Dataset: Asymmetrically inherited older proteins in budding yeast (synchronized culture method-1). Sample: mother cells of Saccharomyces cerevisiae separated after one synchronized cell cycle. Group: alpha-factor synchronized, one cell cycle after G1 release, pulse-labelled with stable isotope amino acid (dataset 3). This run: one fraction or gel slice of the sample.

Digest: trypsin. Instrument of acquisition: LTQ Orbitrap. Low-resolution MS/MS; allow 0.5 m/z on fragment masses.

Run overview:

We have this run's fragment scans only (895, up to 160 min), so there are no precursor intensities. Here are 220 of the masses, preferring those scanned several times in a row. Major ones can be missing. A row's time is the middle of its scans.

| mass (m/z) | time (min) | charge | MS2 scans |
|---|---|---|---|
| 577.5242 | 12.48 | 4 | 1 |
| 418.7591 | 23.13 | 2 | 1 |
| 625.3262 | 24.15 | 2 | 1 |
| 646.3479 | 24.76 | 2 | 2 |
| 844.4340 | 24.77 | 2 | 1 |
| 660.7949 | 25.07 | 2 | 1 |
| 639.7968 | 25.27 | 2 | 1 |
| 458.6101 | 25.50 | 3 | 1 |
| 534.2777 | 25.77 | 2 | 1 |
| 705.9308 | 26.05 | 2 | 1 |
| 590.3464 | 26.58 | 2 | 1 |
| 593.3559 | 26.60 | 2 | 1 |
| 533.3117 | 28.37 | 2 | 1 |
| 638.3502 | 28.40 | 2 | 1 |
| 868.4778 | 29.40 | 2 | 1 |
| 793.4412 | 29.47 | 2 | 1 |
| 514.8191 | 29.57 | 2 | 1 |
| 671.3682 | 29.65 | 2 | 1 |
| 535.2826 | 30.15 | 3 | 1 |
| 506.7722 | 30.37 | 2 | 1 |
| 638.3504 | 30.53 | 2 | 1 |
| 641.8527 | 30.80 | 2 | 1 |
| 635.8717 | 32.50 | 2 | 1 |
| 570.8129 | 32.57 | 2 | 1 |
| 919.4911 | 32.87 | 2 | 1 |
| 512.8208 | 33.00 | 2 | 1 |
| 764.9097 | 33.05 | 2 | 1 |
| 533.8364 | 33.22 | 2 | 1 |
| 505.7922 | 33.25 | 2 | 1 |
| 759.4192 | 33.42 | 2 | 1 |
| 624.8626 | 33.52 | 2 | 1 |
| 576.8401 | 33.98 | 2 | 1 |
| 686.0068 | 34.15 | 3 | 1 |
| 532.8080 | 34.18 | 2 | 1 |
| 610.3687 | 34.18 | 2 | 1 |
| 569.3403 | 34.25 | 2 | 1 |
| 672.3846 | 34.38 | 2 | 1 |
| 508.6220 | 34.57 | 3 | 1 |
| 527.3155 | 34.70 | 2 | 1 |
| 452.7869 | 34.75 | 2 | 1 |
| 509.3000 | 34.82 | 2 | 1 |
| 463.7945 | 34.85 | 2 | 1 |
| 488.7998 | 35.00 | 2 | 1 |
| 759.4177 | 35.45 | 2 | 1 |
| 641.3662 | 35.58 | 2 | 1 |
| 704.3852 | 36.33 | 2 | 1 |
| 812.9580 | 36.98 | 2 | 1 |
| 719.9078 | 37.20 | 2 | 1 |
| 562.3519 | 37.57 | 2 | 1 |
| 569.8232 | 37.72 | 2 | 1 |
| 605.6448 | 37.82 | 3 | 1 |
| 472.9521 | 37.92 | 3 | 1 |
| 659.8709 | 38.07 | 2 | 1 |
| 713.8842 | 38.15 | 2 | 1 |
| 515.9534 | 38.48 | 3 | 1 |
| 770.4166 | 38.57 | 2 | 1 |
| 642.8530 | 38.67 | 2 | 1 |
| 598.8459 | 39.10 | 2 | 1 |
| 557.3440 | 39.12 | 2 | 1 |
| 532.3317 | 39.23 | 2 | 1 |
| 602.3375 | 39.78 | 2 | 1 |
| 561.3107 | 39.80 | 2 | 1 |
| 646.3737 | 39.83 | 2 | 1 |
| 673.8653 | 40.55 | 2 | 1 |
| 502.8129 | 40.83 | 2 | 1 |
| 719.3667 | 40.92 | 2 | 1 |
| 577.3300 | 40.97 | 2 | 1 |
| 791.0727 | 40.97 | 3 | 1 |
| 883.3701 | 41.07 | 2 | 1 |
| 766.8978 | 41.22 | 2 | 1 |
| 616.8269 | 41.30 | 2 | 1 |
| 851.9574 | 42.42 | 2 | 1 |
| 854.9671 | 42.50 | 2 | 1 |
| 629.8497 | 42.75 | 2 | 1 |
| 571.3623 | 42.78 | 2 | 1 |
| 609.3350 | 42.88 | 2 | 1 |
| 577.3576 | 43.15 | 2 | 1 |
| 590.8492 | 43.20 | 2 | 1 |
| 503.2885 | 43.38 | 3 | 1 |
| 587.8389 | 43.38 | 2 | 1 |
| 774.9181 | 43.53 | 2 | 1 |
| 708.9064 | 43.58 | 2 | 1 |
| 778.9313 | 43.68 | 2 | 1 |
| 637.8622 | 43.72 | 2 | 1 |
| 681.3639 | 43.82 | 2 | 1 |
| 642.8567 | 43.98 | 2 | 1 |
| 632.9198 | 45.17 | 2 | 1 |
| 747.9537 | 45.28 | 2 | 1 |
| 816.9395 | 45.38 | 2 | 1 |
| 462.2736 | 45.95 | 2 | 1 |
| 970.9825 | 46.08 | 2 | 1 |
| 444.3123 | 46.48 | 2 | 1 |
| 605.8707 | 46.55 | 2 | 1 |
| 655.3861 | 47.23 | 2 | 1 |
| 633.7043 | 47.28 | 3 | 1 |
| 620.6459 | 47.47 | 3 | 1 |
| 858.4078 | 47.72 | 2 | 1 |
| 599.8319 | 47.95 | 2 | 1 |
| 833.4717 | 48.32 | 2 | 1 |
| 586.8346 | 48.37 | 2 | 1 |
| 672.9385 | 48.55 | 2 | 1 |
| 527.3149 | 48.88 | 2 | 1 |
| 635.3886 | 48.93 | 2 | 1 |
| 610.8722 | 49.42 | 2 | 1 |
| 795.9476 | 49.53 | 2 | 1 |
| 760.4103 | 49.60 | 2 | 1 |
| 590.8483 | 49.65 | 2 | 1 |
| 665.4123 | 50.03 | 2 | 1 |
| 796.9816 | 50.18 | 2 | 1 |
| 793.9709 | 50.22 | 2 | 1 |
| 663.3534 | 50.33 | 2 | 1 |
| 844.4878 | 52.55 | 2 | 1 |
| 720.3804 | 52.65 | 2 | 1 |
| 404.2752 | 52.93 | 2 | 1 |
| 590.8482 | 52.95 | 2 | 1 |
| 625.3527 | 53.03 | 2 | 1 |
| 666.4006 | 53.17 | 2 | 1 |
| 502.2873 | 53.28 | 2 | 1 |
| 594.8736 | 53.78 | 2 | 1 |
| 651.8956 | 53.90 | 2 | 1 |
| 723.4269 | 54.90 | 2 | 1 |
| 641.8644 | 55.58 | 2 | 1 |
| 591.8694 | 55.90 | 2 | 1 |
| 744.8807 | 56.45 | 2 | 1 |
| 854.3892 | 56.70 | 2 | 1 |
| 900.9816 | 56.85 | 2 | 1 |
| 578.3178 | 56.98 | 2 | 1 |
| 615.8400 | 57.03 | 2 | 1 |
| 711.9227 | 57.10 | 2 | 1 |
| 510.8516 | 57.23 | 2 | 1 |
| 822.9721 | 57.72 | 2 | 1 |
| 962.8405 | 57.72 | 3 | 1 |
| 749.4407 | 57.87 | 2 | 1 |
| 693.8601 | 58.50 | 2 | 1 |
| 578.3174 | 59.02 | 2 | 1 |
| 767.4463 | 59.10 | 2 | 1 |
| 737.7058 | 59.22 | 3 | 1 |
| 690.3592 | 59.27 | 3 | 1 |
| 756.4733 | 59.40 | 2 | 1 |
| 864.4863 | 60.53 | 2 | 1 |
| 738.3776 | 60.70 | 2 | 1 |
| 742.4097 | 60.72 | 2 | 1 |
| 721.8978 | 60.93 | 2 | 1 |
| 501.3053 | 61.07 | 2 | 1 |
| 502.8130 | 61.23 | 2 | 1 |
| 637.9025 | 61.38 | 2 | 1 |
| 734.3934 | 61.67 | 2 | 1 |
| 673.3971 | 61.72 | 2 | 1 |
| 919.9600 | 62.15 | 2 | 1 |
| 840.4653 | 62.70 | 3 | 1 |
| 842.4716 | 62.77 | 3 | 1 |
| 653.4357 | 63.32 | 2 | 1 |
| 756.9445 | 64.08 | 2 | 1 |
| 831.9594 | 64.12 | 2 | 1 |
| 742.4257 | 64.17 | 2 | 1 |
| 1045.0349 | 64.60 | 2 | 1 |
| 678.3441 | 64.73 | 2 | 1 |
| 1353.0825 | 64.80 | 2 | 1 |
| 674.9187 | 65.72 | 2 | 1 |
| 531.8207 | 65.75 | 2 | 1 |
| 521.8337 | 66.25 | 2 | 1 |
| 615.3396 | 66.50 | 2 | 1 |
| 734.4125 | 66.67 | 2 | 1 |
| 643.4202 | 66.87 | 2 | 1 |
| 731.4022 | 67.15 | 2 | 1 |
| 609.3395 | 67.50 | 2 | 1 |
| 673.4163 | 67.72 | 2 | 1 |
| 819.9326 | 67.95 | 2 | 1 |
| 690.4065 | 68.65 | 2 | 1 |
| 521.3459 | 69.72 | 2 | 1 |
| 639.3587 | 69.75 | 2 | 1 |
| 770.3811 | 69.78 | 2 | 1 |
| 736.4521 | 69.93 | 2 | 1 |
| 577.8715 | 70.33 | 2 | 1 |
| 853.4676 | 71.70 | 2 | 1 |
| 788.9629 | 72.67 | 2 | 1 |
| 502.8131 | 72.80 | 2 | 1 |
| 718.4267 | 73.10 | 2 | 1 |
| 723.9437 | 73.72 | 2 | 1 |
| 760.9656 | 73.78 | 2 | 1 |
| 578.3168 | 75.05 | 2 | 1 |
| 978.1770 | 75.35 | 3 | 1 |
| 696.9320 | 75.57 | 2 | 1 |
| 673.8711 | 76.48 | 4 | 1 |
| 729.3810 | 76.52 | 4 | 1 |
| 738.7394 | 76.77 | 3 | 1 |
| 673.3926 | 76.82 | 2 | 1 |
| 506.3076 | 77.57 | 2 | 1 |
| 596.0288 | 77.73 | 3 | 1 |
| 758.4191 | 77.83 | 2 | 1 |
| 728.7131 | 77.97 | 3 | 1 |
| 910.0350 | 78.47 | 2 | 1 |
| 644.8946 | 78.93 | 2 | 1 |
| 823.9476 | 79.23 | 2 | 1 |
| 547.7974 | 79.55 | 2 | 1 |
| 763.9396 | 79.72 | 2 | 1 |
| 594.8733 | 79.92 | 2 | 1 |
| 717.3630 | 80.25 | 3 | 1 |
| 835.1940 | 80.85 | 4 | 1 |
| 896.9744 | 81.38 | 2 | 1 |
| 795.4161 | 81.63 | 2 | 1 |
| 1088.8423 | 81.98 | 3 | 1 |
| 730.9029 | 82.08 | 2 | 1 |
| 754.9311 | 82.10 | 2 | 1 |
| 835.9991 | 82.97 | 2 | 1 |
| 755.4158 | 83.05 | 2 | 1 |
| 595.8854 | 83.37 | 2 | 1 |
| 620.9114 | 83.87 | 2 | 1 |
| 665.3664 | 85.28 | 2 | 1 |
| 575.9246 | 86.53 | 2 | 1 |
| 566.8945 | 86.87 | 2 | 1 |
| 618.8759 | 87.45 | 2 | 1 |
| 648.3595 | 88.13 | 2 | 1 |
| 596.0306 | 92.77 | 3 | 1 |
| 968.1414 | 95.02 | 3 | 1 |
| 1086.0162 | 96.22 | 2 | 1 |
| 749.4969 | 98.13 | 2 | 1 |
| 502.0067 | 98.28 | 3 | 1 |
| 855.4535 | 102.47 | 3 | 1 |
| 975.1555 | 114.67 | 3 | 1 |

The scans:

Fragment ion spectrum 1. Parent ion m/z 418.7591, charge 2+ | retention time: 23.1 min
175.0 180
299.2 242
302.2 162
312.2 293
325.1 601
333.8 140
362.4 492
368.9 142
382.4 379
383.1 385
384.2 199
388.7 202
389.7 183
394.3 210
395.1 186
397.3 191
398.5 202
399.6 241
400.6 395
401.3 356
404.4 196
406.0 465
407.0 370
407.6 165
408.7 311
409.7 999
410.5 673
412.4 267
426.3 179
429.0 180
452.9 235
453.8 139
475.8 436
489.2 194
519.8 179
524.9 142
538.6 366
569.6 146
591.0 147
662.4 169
Peak labels: 175.0 y1 +R, 312.2 y2 +H, 538.6 y4 +IL, 333.8 y5++ +Q, 362.4 y6++ +G, 299.2 b3 +LGQ, 412.4 b4 +I, 662.4 b6 +LH, 394.3 b4-H2O, 409.7 precursor-H2O++
Best hit: LGQILHR - very strong
From: Argininosuccinate lyase (ARG4, P04076)

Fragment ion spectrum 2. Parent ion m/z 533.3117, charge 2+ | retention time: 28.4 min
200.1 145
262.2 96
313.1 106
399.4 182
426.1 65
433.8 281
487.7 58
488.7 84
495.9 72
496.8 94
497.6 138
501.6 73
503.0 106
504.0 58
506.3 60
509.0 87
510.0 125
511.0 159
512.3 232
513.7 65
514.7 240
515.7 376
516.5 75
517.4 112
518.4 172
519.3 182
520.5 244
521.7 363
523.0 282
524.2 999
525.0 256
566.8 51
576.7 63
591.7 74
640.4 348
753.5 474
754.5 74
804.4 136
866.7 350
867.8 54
Peak labels: 262.2 y2 +SR, 399.4 y3 +H, 512.3 y4 +I, 640.4 y5 +Q, 753.5 y6 +L, 866.7 y7 +I, 433.8 y7++, 200.1 b2 +AQ, 804.4 b7, 524.2 precursor-H2O++, 754.5 y6 isotope, 867.8 y7 isotope
Best hit: AQILQIHSR - very strong
From: 26S proteasome regulatory subunit 6A (RPT5, P33297)

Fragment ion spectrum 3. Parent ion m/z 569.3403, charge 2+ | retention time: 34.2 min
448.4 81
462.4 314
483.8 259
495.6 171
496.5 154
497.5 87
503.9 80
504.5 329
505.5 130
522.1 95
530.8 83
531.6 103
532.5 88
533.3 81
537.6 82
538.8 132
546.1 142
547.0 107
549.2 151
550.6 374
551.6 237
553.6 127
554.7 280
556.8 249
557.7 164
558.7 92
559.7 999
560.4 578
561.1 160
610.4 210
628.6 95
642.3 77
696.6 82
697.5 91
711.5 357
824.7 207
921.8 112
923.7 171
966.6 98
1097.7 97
Peak labels: 496.5 y4, 610.4 y6 +GG, 711.5 y7 +T, 824.7 y8 +I, 923.7 y9 +V, 462.4 y9++, 642.3 b7
Best hit: TIVITGGIHAR - very strong
From: Inactive metallocarboxypeptidase ECM14 (ECM14, P38836)

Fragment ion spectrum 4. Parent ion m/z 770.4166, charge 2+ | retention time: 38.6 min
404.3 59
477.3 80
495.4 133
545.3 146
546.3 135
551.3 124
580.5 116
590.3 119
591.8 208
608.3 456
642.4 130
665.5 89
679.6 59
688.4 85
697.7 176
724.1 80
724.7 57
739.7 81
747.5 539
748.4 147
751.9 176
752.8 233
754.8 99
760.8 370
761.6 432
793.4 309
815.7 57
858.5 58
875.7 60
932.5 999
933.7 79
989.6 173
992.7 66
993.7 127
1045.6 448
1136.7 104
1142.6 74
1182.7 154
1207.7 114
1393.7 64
Peak labels: 404.3 y4, 551.3 y5 +F, 747.5 y7 +PV, 875.7 y8 +Q, 932.5 y9 +G, 1045.6 y10 +L, 1182.7 y11 +H, 591.8 y11++, 642.4 y12++ +T, 608.3 b6, 665.5 b7 +G, 793.4 b8 +Q, 989.6 b10 +PV, 1136.7 b11 +F, 1207.7 b12 +A, 1393.7 b14 +SV, 858.5 y8-NH3, 477.3 b5-H2O, 590.3 b6-H2O, 580.5 a6, 495.4 b10++ or b5, 697.7 y13-H2O++ or b14++, 761.6 precursor-H2O++, 748.4 y7 isotope
Best hit: AGQTHLGQPVFASVK - very strong
From: Succinate--CoA ligase [ADP-forming] subunit alpha, mitochondrial (LSC1, P53598)

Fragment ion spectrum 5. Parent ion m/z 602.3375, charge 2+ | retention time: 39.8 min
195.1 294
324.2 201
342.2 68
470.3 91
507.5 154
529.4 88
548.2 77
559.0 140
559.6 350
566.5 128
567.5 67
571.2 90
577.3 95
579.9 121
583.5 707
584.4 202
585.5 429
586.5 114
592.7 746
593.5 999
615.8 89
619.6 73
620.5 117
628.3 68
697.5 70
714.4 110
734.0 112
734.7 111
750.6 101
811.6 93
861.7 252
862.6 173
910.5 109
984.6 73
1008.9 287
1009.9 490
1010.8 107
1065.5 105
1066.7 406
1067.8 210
Peak labels: 507.5 y4, 620.5 y5 +I, 862.6 y7 +QN, 1009.9 y8 +F, 1066.7 y9 +G, 195.1 b2 +HG, 342.2 b3 +F, 470.3 b4 +Q, 584.4 b5 +N, 697.5 b6 +I, 910.5 b8 +NV, 324.2 b3-H2O, 593.5 precursor-H2O++, 1010.8 y8 isotope, 1067.8 y9 isotope
Best hit: HGFQNINVLR[+6.0201] - very strong
From: tRNA (guanine-N(7)-)-methyltransferase (TRM8, Q12009)

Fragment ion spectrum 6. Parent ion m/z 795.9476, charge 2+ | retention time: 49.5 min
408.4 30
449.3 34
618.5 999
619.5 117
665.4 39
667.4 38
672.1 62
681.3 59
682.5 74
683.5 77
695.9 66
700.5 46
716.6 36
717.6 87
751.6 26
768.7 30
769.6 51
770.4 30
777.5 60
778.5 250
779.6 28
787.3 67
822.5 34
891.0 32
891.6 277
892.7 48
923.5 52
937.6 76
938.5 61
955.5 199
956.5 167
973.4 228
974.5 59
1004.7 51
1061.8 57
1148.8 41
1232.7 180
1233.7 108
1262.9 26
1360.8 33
Peak labels: 408.4 y3 +NLR[+6.0201], 618.5 y5 +PI, 717.6 y6 +V, 891.6 y8 +SS, 1004.7 y9 +I, 1061.8 y10 +G, 1148.8 y11 +S, 1262.9 y12 +N, 667.4 y13++ +A, 695.9 y14++ +G, 700.5 b8, 973.4 b11 +SSV, 682.5 b8-H2O, 683.5 b8-NH3, 769.6 b9-H2O, 955.5 b11-H2O, 619.5 y5 isotope, 892.7 y8 isotope, 974.5 b11 isotope
Best hit: VTGANSGISSVPINLR[+6.0201] - very strong
From: Vacuolar protein sorting-associated protein 1 (VPS1, P21576)

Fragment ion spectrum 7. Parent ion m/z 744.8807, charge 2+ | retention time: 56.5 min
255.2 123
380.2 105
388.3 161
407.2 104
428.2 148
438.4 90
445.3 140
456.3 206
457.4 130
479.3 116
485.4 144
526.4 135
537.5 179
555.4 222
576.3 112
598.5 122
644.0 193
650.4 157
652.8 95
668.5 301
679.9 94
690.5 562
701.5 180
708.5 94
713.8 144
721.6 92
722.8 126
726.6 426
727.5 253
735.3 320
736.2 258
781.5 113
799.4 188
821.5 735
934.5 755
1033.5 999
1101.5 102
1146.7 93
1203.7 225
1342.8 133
Peak labels: 388.3 y4, 445.3 y5 +G, 576.3 y6 +M, 690.5 y7 +N, 821.5 y8 +M, 934.5 y9 +L, 1033.5 y10 +V, 1146.7 y11 +I, 1203.7 y12 +G, 701.5 y14++ +PT, 456.3 b5, 555.4 b6 +V, 668.5 b7 +L, 799.4 b8 +M, 1342.8 b14, 644.0 y13-H2O++, 438.4 b5-H2O, 537.5 b6-H2O, 650.4 b7-H2O, 781.5 b8-H2O, 428.2 y5-NH3 or a5
Best hit: SPTGIVLMNMGGPSK - very strong
From: Ferrochelatase, mitochondrial (HEM15, P16622)

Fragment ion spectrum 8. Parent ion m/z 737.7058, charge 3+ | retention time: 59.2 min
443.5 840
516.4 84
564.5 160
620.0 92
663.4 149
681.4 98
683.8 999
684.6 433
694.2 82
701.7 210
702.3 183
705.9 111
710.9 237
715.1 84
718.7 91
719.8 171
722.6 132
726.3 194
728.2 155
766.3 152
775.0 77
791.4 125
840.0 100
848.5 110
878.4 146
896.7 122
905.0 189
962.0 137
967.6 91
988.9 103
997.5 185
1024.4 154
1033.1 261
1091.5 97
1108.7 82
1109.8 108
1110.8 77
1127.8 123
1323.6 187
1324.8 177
Peak labels: 516.4 y5, 663.4 y6 +F, 791.4 y7 +Q, 1091.5 y10 +GNE, 681.4 y18+++, 878.4 b8, 710.9 b13++, 848.5 b15++ +QF, 905.0 b16++ +I, 962.0 b17++ +N, 997.5 b18++ +A, 1033.1 b19++ +A
Best hit: LGEHNIDVLEGNEQFINAAK - strong
From: Trypsin (P00761, Sus scrofa), a common contaminant

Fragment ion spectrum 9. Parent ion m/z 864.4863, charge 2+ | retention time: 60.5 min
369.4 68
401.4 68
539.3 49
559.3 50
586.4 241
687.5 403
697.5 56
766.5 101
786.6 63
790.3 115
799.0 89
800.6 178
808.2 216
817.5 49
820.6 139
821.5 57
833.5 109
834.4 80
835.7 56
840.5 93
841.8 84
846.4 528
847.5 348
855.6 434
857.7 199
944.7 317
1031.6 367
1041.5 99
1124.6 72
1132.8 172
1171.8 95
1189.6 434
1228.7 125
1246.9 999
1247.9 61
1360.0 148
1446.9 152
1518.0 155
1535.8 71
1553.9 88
Peak labels: 401.4 y3 +LIR, 586.4 y5 +GQ, 687.5 y6 +T, 800.6 y7 +I, 857.7 y8 +G, 944.7 y9 +S, 1031.6 y10 +S, 1132.8 y11 +T, 1189.6 y12 +G, 1246.9 y13 +G, 1360.0 y14 +L, 1446.9 y15 +S, 1518.0 y16 +A, 808.2 y17++ +P, 369.4 b4, 539.3 b6 +LG, 697.5 b8 +GT, 1041.5 b12, 1553.9 b17, 840.5 y8-NH3, 1228.7 y13-H2O, 799.0 y17-H2O++, 766.5 b9-H2O, 1124.6 b13-H2O, 1535.8 b17-H2O, 1171.8 y12-H2O or a14, 855.6 precursor-H2O++, 1247.9 y13 isotope
Best hit: LPASLGGTSSGITGQLIR - very strong
From: Probable metalloprotease ARX1 (ARX1, Q03862)

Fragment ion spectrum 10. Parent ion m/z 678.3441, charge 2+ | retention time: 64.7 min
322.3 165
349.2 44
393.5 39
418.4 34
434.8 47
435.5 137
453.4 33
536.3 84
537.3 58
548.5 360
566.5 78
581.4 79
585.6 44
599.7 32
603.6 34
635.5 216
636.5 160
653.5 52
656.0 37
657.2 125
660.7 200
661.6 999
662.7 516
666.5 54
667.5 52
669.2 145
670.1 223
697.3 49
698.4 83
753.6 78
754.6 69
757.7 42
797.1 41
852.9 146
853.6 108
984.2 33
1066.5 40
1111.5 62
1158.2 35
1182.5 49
Peak labels: 393.5 y3 +FAR, 666.5 y5 +C[+57.0215]I, 753.6 y6 +S, 603.6 b6, 585.6 b6-H2O, 669.2 precursor-H2O++
Best hit: VVSSMVSC[+57.0215]IFAR - strong
From: Ornithine carbamoyltransferase (ARG3, P05150)

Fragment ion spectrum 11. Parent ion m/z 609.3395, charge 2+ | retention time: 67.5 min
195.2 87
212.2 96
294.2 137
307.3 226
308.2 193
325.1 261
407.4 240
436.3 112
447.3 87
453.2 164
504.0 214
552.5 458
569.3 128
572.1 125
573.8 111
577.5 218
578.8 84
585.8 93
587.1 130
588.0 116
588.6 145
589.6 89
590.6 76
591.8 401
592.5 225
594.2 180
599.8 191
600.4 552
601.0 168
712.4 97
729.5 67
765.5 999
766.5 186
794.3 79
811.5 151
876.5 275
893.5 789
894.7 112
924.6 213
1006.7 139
Peak labels: 294.2 y2 +FK, 407.4 y3 +I, 577.5 y5 +AV, 765.5 y7 +GM, 893.5 y8 +Q, 447.3 y8++, 1006.7 y9 +I, 504.0 y9++, 552.5 y10++ +P, 212.2 b2 +NP, 325.1 b3 +I, 453.2 b4 +Q, 712.4 b7 +GMA, 811.5 b8 +V, 924.6 b9 +I, 195.2 b2-NH3, 307.3 b3-H2O, 436.3 b4-NH3, 794.3 b8-NH3, 600.4 precursor-H2O++, 766.5 y7 isotope
Best hit: NPIQGMAVIFK - very strong
From: Mitochondrial oxaloacetate transport protein (OAC1, P32332)

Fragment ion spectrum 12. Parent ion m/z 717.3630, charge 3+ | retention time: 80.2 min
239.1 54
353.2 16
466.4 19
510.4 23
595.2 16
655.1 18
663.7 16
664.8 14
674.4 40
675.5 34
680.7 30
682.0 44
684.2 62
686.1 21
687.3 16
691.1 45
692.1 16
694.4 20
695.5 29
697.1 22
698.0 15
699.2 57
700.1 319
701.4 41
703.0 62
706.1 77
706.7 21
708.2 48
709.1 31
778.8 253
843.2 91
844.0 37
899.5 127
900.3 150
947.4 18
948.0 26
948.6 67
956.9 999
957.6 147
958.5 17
Peak labels: 510.4 y8++, 778.8 y12++, 843.2 y13++ +E, 899.5 y14++ +L, 956.9 y15++ +N, 239.1 b2 +TH
Best hit: THNLEPYFESFINNLRR - strong
From: Keratin, type II cytoskeletal 1 (KRT1, P04264, Homo sapiens) (or a close relative), a common contaminant

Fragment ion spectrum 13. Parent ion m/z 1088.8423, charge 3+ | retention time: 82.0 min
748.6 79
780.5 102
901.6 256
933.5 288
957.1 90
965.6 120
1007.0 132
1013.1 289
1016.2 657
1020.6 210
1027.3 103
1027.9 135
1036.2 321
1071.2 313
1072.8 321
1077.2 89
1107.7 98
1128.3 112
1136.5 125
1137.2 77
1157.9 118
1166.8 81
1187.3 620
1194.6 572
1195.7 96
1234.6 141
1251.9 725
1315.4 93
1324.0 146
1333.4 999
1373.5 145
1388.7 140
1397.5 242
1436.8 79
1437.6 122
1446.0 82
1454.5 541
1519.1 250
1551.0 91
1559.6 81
Peak labels: 748.6 y7, 933.5 y9 +GQ, 1020.6 y10 +S, 1107.7 y11 +S, 1194.6 y12 +S, 780.5 y15++ +HEV, 901.6 y17++ +IE, 965.6 y18++ +Q, 1016.2 y19++ +T, 1072.8 y20++ +I, 1136.5 y21++ +Q, 1187.3 y22++ +T, 1251.9 y23++ +E, 1333.4 y24++ +Y, 1397.5 y25++ +Q, 1454.5 y26++ +N, 1519.1 y27++ +E, 1013.1 y27+++, 1234.6 b10, 1036.2 b17++, 1166.8 b20++ +SSS, 1324.0 b23++ +GQE, 1373.5 b24++ +V, 1437.6 b25++ +Q, 1027.3 b17-H2O++, 1551.0 b28-H2O++, 1007.0 y19-H2O++ or y27-H2O+++, 1559.6 y15 or b28++, 1195.7 y12 isotope
Best hit: DIENQYETQITQIEHEVSSSGQEVQSSAK - very strong
From: Keratin, type I cytoskeletal 9 (KRT9, P35527, Homo sapiens) (or a close relative), a common contaminant

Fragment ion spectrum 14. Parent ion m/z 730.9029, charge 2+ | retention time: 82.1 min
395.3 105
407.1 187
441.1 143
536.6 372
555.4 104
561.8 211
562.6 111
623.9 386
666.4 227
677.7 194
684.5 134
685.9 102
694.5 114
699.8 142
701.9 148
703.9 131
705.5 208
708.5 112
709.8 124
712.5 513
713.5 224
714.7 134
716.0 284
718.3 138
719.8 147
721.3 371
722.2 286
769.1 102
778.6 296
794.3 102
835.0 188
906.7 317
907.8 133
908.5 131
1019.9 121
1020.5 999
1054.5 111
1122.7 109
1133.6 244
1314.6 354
Peak labels: 407.1 y3 +FLK, 536.6 y4 +E, 778.6 y6 +EI, 906.7 y7 +Q, 1020.5 y8 +N, 1133.6 y9 +L, 623.9 y10++ +L, 441.1 b4, 555.4 b5 +N, 1054.5 b9, 1314.6 b11 +FL, 666.4 b6-NH3, 794.3 b7-H2O, 908.5 b8-NH3, 907.8 y7 isotope
Best hit: VDLLNQEIEFLK - very strong
From: Keratin, type II cytoskeletal 2 epidermal (KRT2, P35908, Homo sapiens) (or a close relative), a common contaminant

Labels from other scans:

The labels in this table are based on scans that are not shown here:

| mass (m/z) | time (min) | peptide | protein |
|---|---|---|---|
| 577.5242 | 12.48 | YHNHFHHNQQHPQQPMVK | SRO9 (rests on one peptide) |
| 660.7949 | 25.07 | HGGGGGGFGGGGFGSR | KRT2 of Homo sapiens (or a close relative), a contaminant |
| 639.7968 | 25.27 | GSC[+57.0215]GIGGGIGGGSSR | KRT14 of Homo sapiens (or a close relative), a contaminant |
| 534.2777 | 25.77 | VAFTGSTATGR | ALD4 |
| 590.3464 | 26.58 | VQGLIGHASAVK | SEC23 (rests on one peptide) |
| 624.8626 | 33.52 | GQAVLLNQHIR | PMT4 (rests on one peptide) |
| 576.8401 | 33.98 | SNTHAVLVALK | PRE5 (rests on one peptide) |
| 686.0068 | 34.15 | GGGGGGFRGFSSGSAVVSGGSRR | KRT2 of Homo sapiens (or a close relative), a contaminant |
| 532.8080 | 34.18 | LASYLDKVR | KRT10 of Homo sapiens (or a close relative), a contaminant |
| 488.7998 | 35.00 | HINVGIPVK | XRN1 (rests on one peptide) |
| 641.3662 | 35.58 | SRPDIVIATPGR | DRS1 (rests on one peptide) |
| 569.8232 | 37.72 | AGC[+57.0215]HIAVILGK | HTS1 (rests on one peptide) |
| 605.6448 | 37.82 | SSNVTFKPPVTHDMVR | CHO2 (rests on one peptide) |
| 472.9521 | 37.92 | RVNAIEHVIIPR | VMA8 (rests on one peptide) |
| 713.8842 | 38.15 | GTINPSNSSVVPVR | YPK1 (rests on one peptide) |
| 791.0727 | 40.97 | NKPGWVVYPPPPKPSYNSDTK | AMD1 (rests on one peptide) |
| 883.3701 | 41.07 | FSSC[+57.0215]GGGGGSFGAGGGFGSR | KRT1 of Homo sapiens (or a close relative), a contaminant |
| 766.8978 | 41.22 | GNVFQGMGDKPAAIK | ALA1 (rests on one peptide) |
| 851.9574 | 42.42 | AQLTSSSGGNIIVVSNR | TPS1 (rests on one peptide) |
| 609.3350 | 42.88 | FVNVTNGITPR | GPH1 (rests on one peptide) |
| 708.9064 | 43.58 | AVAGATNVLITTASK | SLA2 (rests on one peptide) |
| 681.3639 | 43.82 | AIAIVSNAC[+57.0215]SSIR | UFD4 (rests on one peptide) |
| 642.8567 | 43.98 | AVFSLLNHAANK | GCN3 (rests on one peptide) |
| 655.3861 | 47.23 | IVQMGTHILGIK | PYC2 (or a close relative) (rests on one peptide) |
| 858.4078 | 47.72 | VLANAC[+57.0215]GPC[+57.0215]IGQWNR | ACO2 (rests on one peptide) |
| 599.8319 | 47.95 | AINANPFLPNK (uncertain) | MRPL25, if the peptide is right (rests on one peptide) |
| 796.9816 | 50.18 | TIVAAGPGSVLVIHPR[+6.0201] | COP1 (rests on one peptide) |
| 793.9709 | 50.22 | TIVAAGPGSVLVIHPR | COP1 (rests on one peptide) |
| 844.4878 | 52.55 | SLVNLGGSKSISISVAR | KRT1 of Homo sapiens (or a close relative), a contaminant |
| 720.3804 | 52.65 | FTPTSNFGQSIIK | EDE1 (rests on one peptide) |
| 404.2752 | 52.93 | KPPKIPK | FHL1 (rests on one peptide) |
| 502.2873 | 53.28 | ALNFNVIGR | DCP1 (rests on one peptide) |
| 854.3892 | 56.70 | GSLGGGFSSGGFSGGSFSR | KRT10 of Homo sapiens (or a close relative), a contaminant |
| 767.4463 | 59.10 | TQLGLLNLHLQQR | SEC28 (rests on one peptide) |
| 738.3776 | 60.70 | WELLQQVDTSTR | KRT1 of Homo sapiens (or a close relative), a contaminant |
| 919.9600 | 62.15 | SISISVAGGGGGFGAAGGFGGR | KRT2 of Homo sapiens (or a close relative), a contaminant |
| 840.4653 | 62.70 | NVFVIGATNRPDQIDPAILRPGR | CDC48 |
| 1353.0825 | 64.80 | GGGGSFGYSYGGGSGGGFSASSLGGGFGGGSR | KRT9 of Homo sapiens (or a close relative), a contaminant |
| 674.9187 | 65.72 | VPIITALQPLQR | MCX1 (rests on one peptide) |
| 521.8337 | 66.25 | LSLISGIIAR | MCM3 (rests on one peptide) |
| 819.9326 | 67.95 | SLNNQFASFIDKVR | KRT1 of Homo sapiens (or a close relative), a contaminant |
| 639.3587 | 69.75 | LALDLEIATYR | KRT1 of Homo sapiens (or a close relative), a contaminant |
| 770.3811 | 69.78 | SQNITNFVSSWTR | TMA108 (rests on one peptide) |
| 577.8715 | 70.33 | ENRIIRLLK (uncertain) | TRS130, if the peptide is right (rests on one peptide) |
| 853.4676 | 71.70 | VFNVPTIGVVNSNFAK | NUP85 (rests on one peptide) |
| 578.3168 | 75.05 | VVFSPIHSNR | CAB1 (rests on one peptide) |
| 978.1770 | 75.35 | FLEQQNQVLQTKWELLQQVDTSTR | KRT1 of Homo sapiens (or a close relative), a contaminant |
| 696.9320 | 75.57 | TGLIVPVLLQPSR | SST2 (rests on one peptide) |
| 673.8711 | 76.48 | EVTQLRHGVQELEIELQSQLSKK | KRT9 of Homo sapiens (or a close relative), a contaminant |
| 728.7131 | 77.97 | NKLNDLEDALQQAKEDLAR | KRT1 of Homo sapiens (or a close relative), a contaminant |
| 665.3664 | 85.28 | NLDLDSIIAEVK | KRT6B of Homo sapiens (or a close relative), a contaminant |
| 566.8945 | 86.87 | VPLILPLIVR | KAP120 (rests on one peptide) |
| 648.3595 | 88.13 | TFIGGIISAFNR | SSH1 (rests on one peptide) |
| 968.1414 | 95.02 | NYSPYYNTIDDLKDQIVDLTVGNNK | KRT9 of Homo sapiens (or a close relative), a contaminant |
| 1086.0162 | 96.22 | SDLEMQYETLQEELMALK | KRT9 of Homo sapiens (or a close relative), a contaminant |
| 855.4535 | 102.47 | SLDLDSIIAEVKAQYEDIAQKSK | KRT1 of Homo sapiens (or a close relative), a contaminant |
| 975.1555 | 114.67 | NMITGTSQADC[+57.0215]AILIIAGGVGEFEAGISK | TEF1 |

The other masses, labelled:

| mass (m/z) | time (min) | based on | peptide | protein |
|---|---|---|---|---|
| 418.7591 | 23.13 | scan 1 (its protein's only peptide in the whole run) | LGQILHR | ARG4 (rests on one peptide) |
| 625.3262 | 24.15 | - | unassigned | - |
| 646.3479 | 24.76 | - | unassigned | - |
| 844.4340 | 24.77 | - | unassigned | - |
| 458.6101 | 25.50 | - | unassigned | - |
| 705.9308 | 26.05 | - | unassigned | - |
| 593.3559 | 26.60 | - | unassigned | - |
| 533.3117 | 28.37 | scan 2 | AQILQIHSR | RPT5 |
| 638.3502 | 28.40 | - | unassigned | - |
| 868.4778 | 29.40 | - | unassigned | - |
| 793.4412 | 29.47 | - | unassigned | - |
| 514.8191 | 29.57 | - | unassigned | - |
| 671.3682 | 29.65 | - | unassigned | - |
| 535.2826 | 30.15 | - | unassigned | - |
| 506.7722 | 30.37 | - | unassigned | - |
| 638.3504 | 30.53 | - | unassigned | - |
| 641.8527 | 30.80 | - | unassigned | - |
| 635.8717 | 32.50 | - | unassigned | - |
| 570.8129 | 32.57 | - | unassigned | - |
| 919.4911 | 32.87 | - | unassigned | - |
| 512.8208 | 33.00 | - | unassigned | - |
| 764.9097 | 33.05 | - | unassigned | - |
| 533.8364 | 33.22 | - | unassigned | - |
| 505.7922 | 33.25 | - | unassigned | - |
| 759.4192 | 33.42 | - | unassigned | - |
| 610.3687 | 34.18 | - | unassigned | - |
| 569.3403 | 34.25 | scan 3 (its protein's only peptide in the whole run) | TIVITGGIHAR | ECM14 (rests on one peptide) |
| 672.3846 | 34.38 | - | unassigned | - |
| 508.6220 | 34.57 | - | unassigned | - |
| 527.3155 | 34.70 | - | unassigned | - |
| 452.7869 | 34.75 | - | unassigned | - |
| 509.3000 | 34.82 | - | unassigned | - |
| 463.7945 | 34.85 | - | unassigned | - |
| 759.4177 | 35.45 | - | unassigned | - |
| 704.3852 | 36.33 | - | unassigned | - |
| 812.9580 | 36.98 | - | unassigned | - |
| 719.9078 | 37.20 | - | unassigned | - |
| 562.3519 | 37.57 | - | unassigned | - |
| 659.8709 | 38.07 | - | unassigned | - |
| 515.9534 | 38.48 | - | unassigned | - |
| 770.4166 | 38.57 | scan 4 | AGQTHLGQPVFASVK | LSC1 |
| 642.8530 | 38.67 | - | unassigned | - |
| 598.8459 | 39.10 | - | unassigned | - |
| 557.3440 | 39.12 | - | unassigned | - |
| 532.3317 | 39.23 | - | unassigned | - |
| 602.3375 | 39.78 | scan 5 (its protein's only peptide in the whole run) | HGFQNINVLR[+6.0201] | TRM8 (rests on one peptide) |
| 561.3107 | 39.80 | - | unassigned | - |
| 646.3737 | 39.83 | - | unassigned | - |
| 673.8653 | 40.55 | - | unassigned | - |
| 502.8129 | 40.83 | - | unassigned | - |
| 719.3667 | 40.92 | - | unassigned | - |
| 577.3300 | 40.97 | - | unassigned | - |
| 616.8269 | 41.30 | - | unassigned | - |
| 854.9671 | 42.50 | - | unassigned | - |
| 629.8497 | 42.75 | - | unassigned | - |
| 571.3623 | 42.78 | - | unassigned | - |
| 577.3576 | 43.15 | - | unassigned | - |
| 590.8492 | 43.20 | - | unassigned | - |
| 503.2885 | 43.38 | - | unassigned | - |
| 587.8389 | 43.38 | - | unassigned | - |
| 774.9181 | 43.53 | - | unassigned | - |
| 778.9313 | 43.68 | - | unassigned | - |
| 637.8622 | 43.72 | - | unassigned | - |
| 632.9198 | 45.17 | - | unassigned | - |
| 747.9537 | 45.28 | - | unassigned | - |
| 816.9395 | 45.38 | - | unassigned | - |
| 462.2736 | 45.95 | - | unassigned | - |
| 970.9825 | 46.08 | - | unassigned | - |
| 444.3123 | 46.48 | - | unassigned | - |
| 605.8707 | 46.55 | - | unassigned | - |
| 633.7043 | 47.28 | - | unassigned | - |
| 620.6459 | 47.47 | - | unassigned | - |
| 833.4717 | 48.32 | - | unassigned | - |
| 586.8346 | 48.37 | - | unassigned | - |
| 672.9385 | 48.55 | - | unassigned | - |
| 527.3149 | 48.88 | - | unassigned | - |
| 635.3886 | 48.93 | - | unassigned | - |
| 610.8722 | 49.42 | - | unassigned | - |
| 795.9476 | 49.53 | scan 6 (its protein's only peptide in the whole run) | VTGANSGISSVPINLR[+6.0201] | VPS1 (rests on one peptide) |
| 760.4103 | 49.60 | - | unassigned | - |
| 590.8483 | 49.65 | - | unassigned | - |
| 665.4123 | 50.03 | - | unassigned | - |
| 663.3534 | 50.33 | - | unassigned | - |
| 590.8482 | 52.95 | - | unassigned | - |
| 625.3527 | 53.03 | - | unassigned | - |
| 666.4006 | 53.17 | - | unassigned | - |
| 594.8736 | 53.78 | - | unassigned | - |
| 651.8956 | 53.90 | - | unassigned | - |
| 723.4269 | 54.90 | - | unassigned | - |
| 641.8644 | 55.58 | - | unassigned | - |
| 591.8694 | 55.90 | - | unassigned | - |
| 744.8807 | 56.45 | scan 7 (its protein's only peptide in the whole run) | SPTGIVLMNMGGPSK | HEM15 (rests on one peptide) |
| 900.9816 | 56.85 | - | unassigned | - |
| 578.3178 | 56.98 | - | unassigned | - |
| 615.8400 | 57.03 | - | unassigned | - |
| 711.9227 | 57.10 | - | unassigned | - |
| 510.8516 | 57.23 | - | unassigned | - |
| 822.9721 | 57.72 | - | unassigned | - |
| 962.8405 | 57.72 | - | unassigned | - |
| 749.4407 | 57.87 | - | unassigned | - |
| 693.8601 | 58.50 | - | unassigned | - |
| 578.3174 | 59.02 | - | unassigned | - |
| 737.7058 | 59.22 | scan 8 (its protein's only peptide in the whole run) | LGEHNIDVLEGNEQFINAAK | Trypsin (P00761) of Sus scrofa, a contaminant (rests on one peptide) |
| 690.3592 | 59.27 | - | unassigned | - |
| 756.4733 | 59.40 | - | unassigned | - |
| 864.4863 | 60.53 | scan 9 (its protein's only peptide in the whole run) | LPASLGGTSSGITGQLIR | ARX1 (rests on one peptide) |
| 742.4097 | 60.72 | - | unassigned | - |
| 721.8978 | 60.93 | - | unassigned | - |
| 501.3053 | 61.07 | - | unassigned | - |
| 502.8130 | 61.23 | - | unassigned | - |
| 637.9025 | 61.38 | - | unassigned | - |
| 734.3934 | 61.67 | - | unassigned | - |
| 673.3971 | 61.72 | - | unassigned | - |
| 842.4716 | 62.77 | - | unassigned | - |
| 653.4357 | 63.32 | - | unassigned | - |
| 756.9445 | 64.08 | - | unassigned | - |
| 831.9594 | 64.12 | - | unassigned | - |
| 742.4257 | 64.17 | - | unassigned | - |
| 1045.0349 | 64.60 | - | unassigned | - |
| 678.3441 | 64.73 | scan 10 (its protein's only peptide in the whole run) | VVSSMVSC[+57.0215]IFAR | ARG3 (rests on one peptide) |
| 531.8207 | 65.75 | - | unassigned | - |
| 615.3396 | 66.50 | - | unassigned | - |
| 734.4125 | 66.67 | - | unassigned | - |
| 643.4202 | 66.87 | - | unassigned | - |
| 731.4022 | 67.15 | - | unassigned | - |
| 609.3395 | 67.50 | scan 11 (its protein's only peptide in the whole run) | NPIQGMAVIFK | OAC1 (rests on one peptide) |
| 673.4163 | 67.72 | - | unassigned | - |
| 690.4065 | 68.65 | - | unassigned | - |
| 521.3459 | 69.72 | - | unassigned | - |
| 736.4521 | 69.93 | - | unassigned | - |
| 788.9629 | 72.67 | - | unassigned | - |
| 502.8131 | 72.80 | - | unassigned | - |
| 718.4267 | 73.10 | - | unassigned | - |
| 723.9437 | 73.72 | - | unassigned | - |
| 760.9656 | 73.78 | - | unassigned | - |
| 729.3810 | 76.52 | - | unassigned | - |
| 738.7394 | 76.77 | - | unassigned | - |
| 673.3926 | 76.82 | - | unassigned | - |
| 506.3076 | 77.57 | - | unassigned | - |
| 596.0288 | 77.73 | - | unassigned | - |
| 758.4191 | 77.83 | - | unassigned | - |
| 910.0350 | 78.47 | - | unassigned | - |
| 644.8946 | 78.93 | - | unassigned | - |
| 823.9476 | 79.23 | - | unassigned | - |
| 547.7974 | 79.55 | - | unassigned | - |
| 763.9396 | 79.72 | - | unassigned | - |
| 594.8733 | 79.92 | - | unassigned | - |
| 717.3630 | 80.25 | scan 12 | THNLEPYFESFINNLRR | KRT1 of Homo sapiens (or a close relative), a contaminant |
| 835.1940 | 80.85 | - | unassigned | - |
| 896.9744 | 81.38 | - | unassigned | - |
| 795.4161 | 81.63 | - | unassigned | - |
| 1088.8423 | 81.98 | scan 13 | DIENQYETQITQIEHEVSSSGQEVQSSAK | KRT9 of Homo sapiens (or a close relative), a contaminant |
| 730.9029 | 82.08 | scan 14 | VDLLNQEIEFLK | KRT2 of Homo sapiens (or a close relative), a contaminant |
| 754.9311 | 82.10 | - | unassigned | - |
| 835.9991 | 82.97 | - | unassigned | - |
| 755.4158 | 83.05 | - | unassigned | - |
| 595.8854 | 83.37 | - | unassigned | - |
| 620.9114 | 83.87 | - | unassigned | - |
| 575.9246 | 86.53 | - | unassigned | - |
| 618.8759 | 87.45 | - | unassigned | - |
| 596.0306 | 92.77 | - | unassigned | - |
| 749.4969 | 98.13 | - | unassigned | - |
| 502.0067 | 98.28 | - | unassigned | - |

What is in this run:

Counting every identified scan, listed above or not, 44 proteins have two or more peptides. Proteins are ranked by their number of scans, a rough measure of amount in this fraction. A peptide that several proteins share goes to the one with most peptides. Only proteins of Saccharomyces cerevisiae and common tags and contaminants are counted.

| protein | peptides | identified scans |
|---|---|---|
| Elongation factor 1-alpha (TEF1, P02994) | 2 | 55 |
| Enolase 2 (ENO2, P00925) | 2 | 25 |
| Pyruvate kinase 1 (CDC19, P00549) | 3 | 24 |
| Keratin, type II cytoskeletal 1 (KRT1, P04264, Homo sapiens), a common contaminant | 16 | 19 |
| Large ribosomal subunit protein uL2B (RPL2B, P0CX46) | 2 | 14 |
| Keratin, type I cytoskeletal 10 (KRT10, P13645, Homo sapiens), a common contaminant | 7 | 11 |
| Magnesium-activated aldehyde dehydrogenase, cytosolic (ALD6, P54115) | 2 | 10 |
| Keratin, type I cytoskeletal 9 (KRT9, P35527, Homo sapiens), a common contaminant | 8 | 9 |
| Small ribosomal subunit protein uS13A (RPS18A, P0CX55) | 2 | 9 |
| Fatty acid synthase subunit beta (FAS1, P07149) | 6 | 7 |
| Keratin, type II cytoskeletal 2 epidermal (KRT2, P35908, Homo sapiens), a common contaminant | 6 | 6 |
| Cell division control protein 48 (CDC48, P25694) | 5 | 5 |
| 6-phosphogluconate dehydrogenase, decarboxylating 1 (GND1, P38720) (or a close relative) | 2 | 5 |
| Keratin, type II cytoskeletal 6B (KRT6B, P04259, Homo sapiens), a common contaminant | 4 | 4 |
| Glyceraldehyde-3-phosphate dehydrogenase 3 (TDH3, P00359) (or a close relative) | 2 | 4 |
| Small ribosomal subunit protein uS17A (RPS11A, P0CX47) | 3 | 3 |
| Mitochondrial phosphate carrier protein (MIR1, P23641) | 3 | 3 |
| Large ribosomal subunit protein uL11A (RPL12A, P0CX53) | 3 | 3 |
| Fatty acid synthase subunit alpha (FAS2, P19097) | 2 | 3 |
| Triosephosphate isomerase (TPI1, P00942) | 2 | 3 |
| Glycerol-3-phosphate dehydrogenase [NAD(+)] 1 (GPD1, Q00055) | 2 | 3 |
| Polyadenylate-binding protein, cytoplasmic and nuclear (PAB1, P04147) | 2 | 3 |
| Succinate--CoA ligase [ADP-forming] subunit alpha, mitochondrial (LSC1, P53598) | 2 | 3 |
| Acetyl-CoA carboxylase (ACC1, Q00955) | 2 | 2 |
| Histone H2A.1 (HTA1, P04911) (or a close relative) | 2 | 2 |
| Plasma membrane ATPase 1 (PMA1, P05030) | 2 | 2 |
| Large ribosomal subunit protein eL8A (RPL8A, P17076) (or a close relative) | 2 | 2 |
| Transposon Ty1-ER1 Gag-Pol polyprotein (TY1B-ER1, Q03612) (or a close relative) | 2 | 2 |
| Heat shock protein 104 (HSP104, P31539) | 2 | 2 |
| ATP-dependent 6-phosphofructokinase subunit alpha (PFK1, P16861) | 2 | 2 |
| Non-selective voltage-gated ion channel 1 (POR1, P04840) | 2 | 2 |
| Putative proline--tRNA ligase YHR020W (YHR020W, P38708) | 2 | 2 |
| Fructose-bisphosphate aldolase (FBA1, P14540) | 2 | 2 |
| ATP-dependent RNA helicase DED1 (DED1, P06634) | 2 | 2 |
| 26S proteasome regulatory subunit 6A (RPT5, P33297) | 2 | 2 |
| D-2-hydroxyglutarate--pyruvate transhydrogenase DLD3 (DLD3, P39976) | 2 | 2 |
| Large ribosomal subunit protein uL3 (RPL3, P14126) | 2 | 2 |
| Leucine--tRNA ligase, cytoplasmic (CDC60, P26637) | 2 | 2 |
| Multifunctional protein URA2 (URA2, P07259) | 2 | 2 |
| Large ribosomal subunit protein uL30A (RPL7A, P05737) (or a close relative) | 2 | 2 |
| Potassium-activated aldehyde dehydrogenase, mitochondrial (ALD4, P46367) | 2 | 2 |
| Small ribosomal subunit protein RACK1 (ASC1, P38011) | 2 | 2 |
| Pyruvate decarboxylase isozyme 1 (PDC1, P06169) | 2 | 2 |
| Keratin, type I cytoskeletal 14 (KRT14, P02533, Homo sapiens), a common contaminant | 2 | 2 |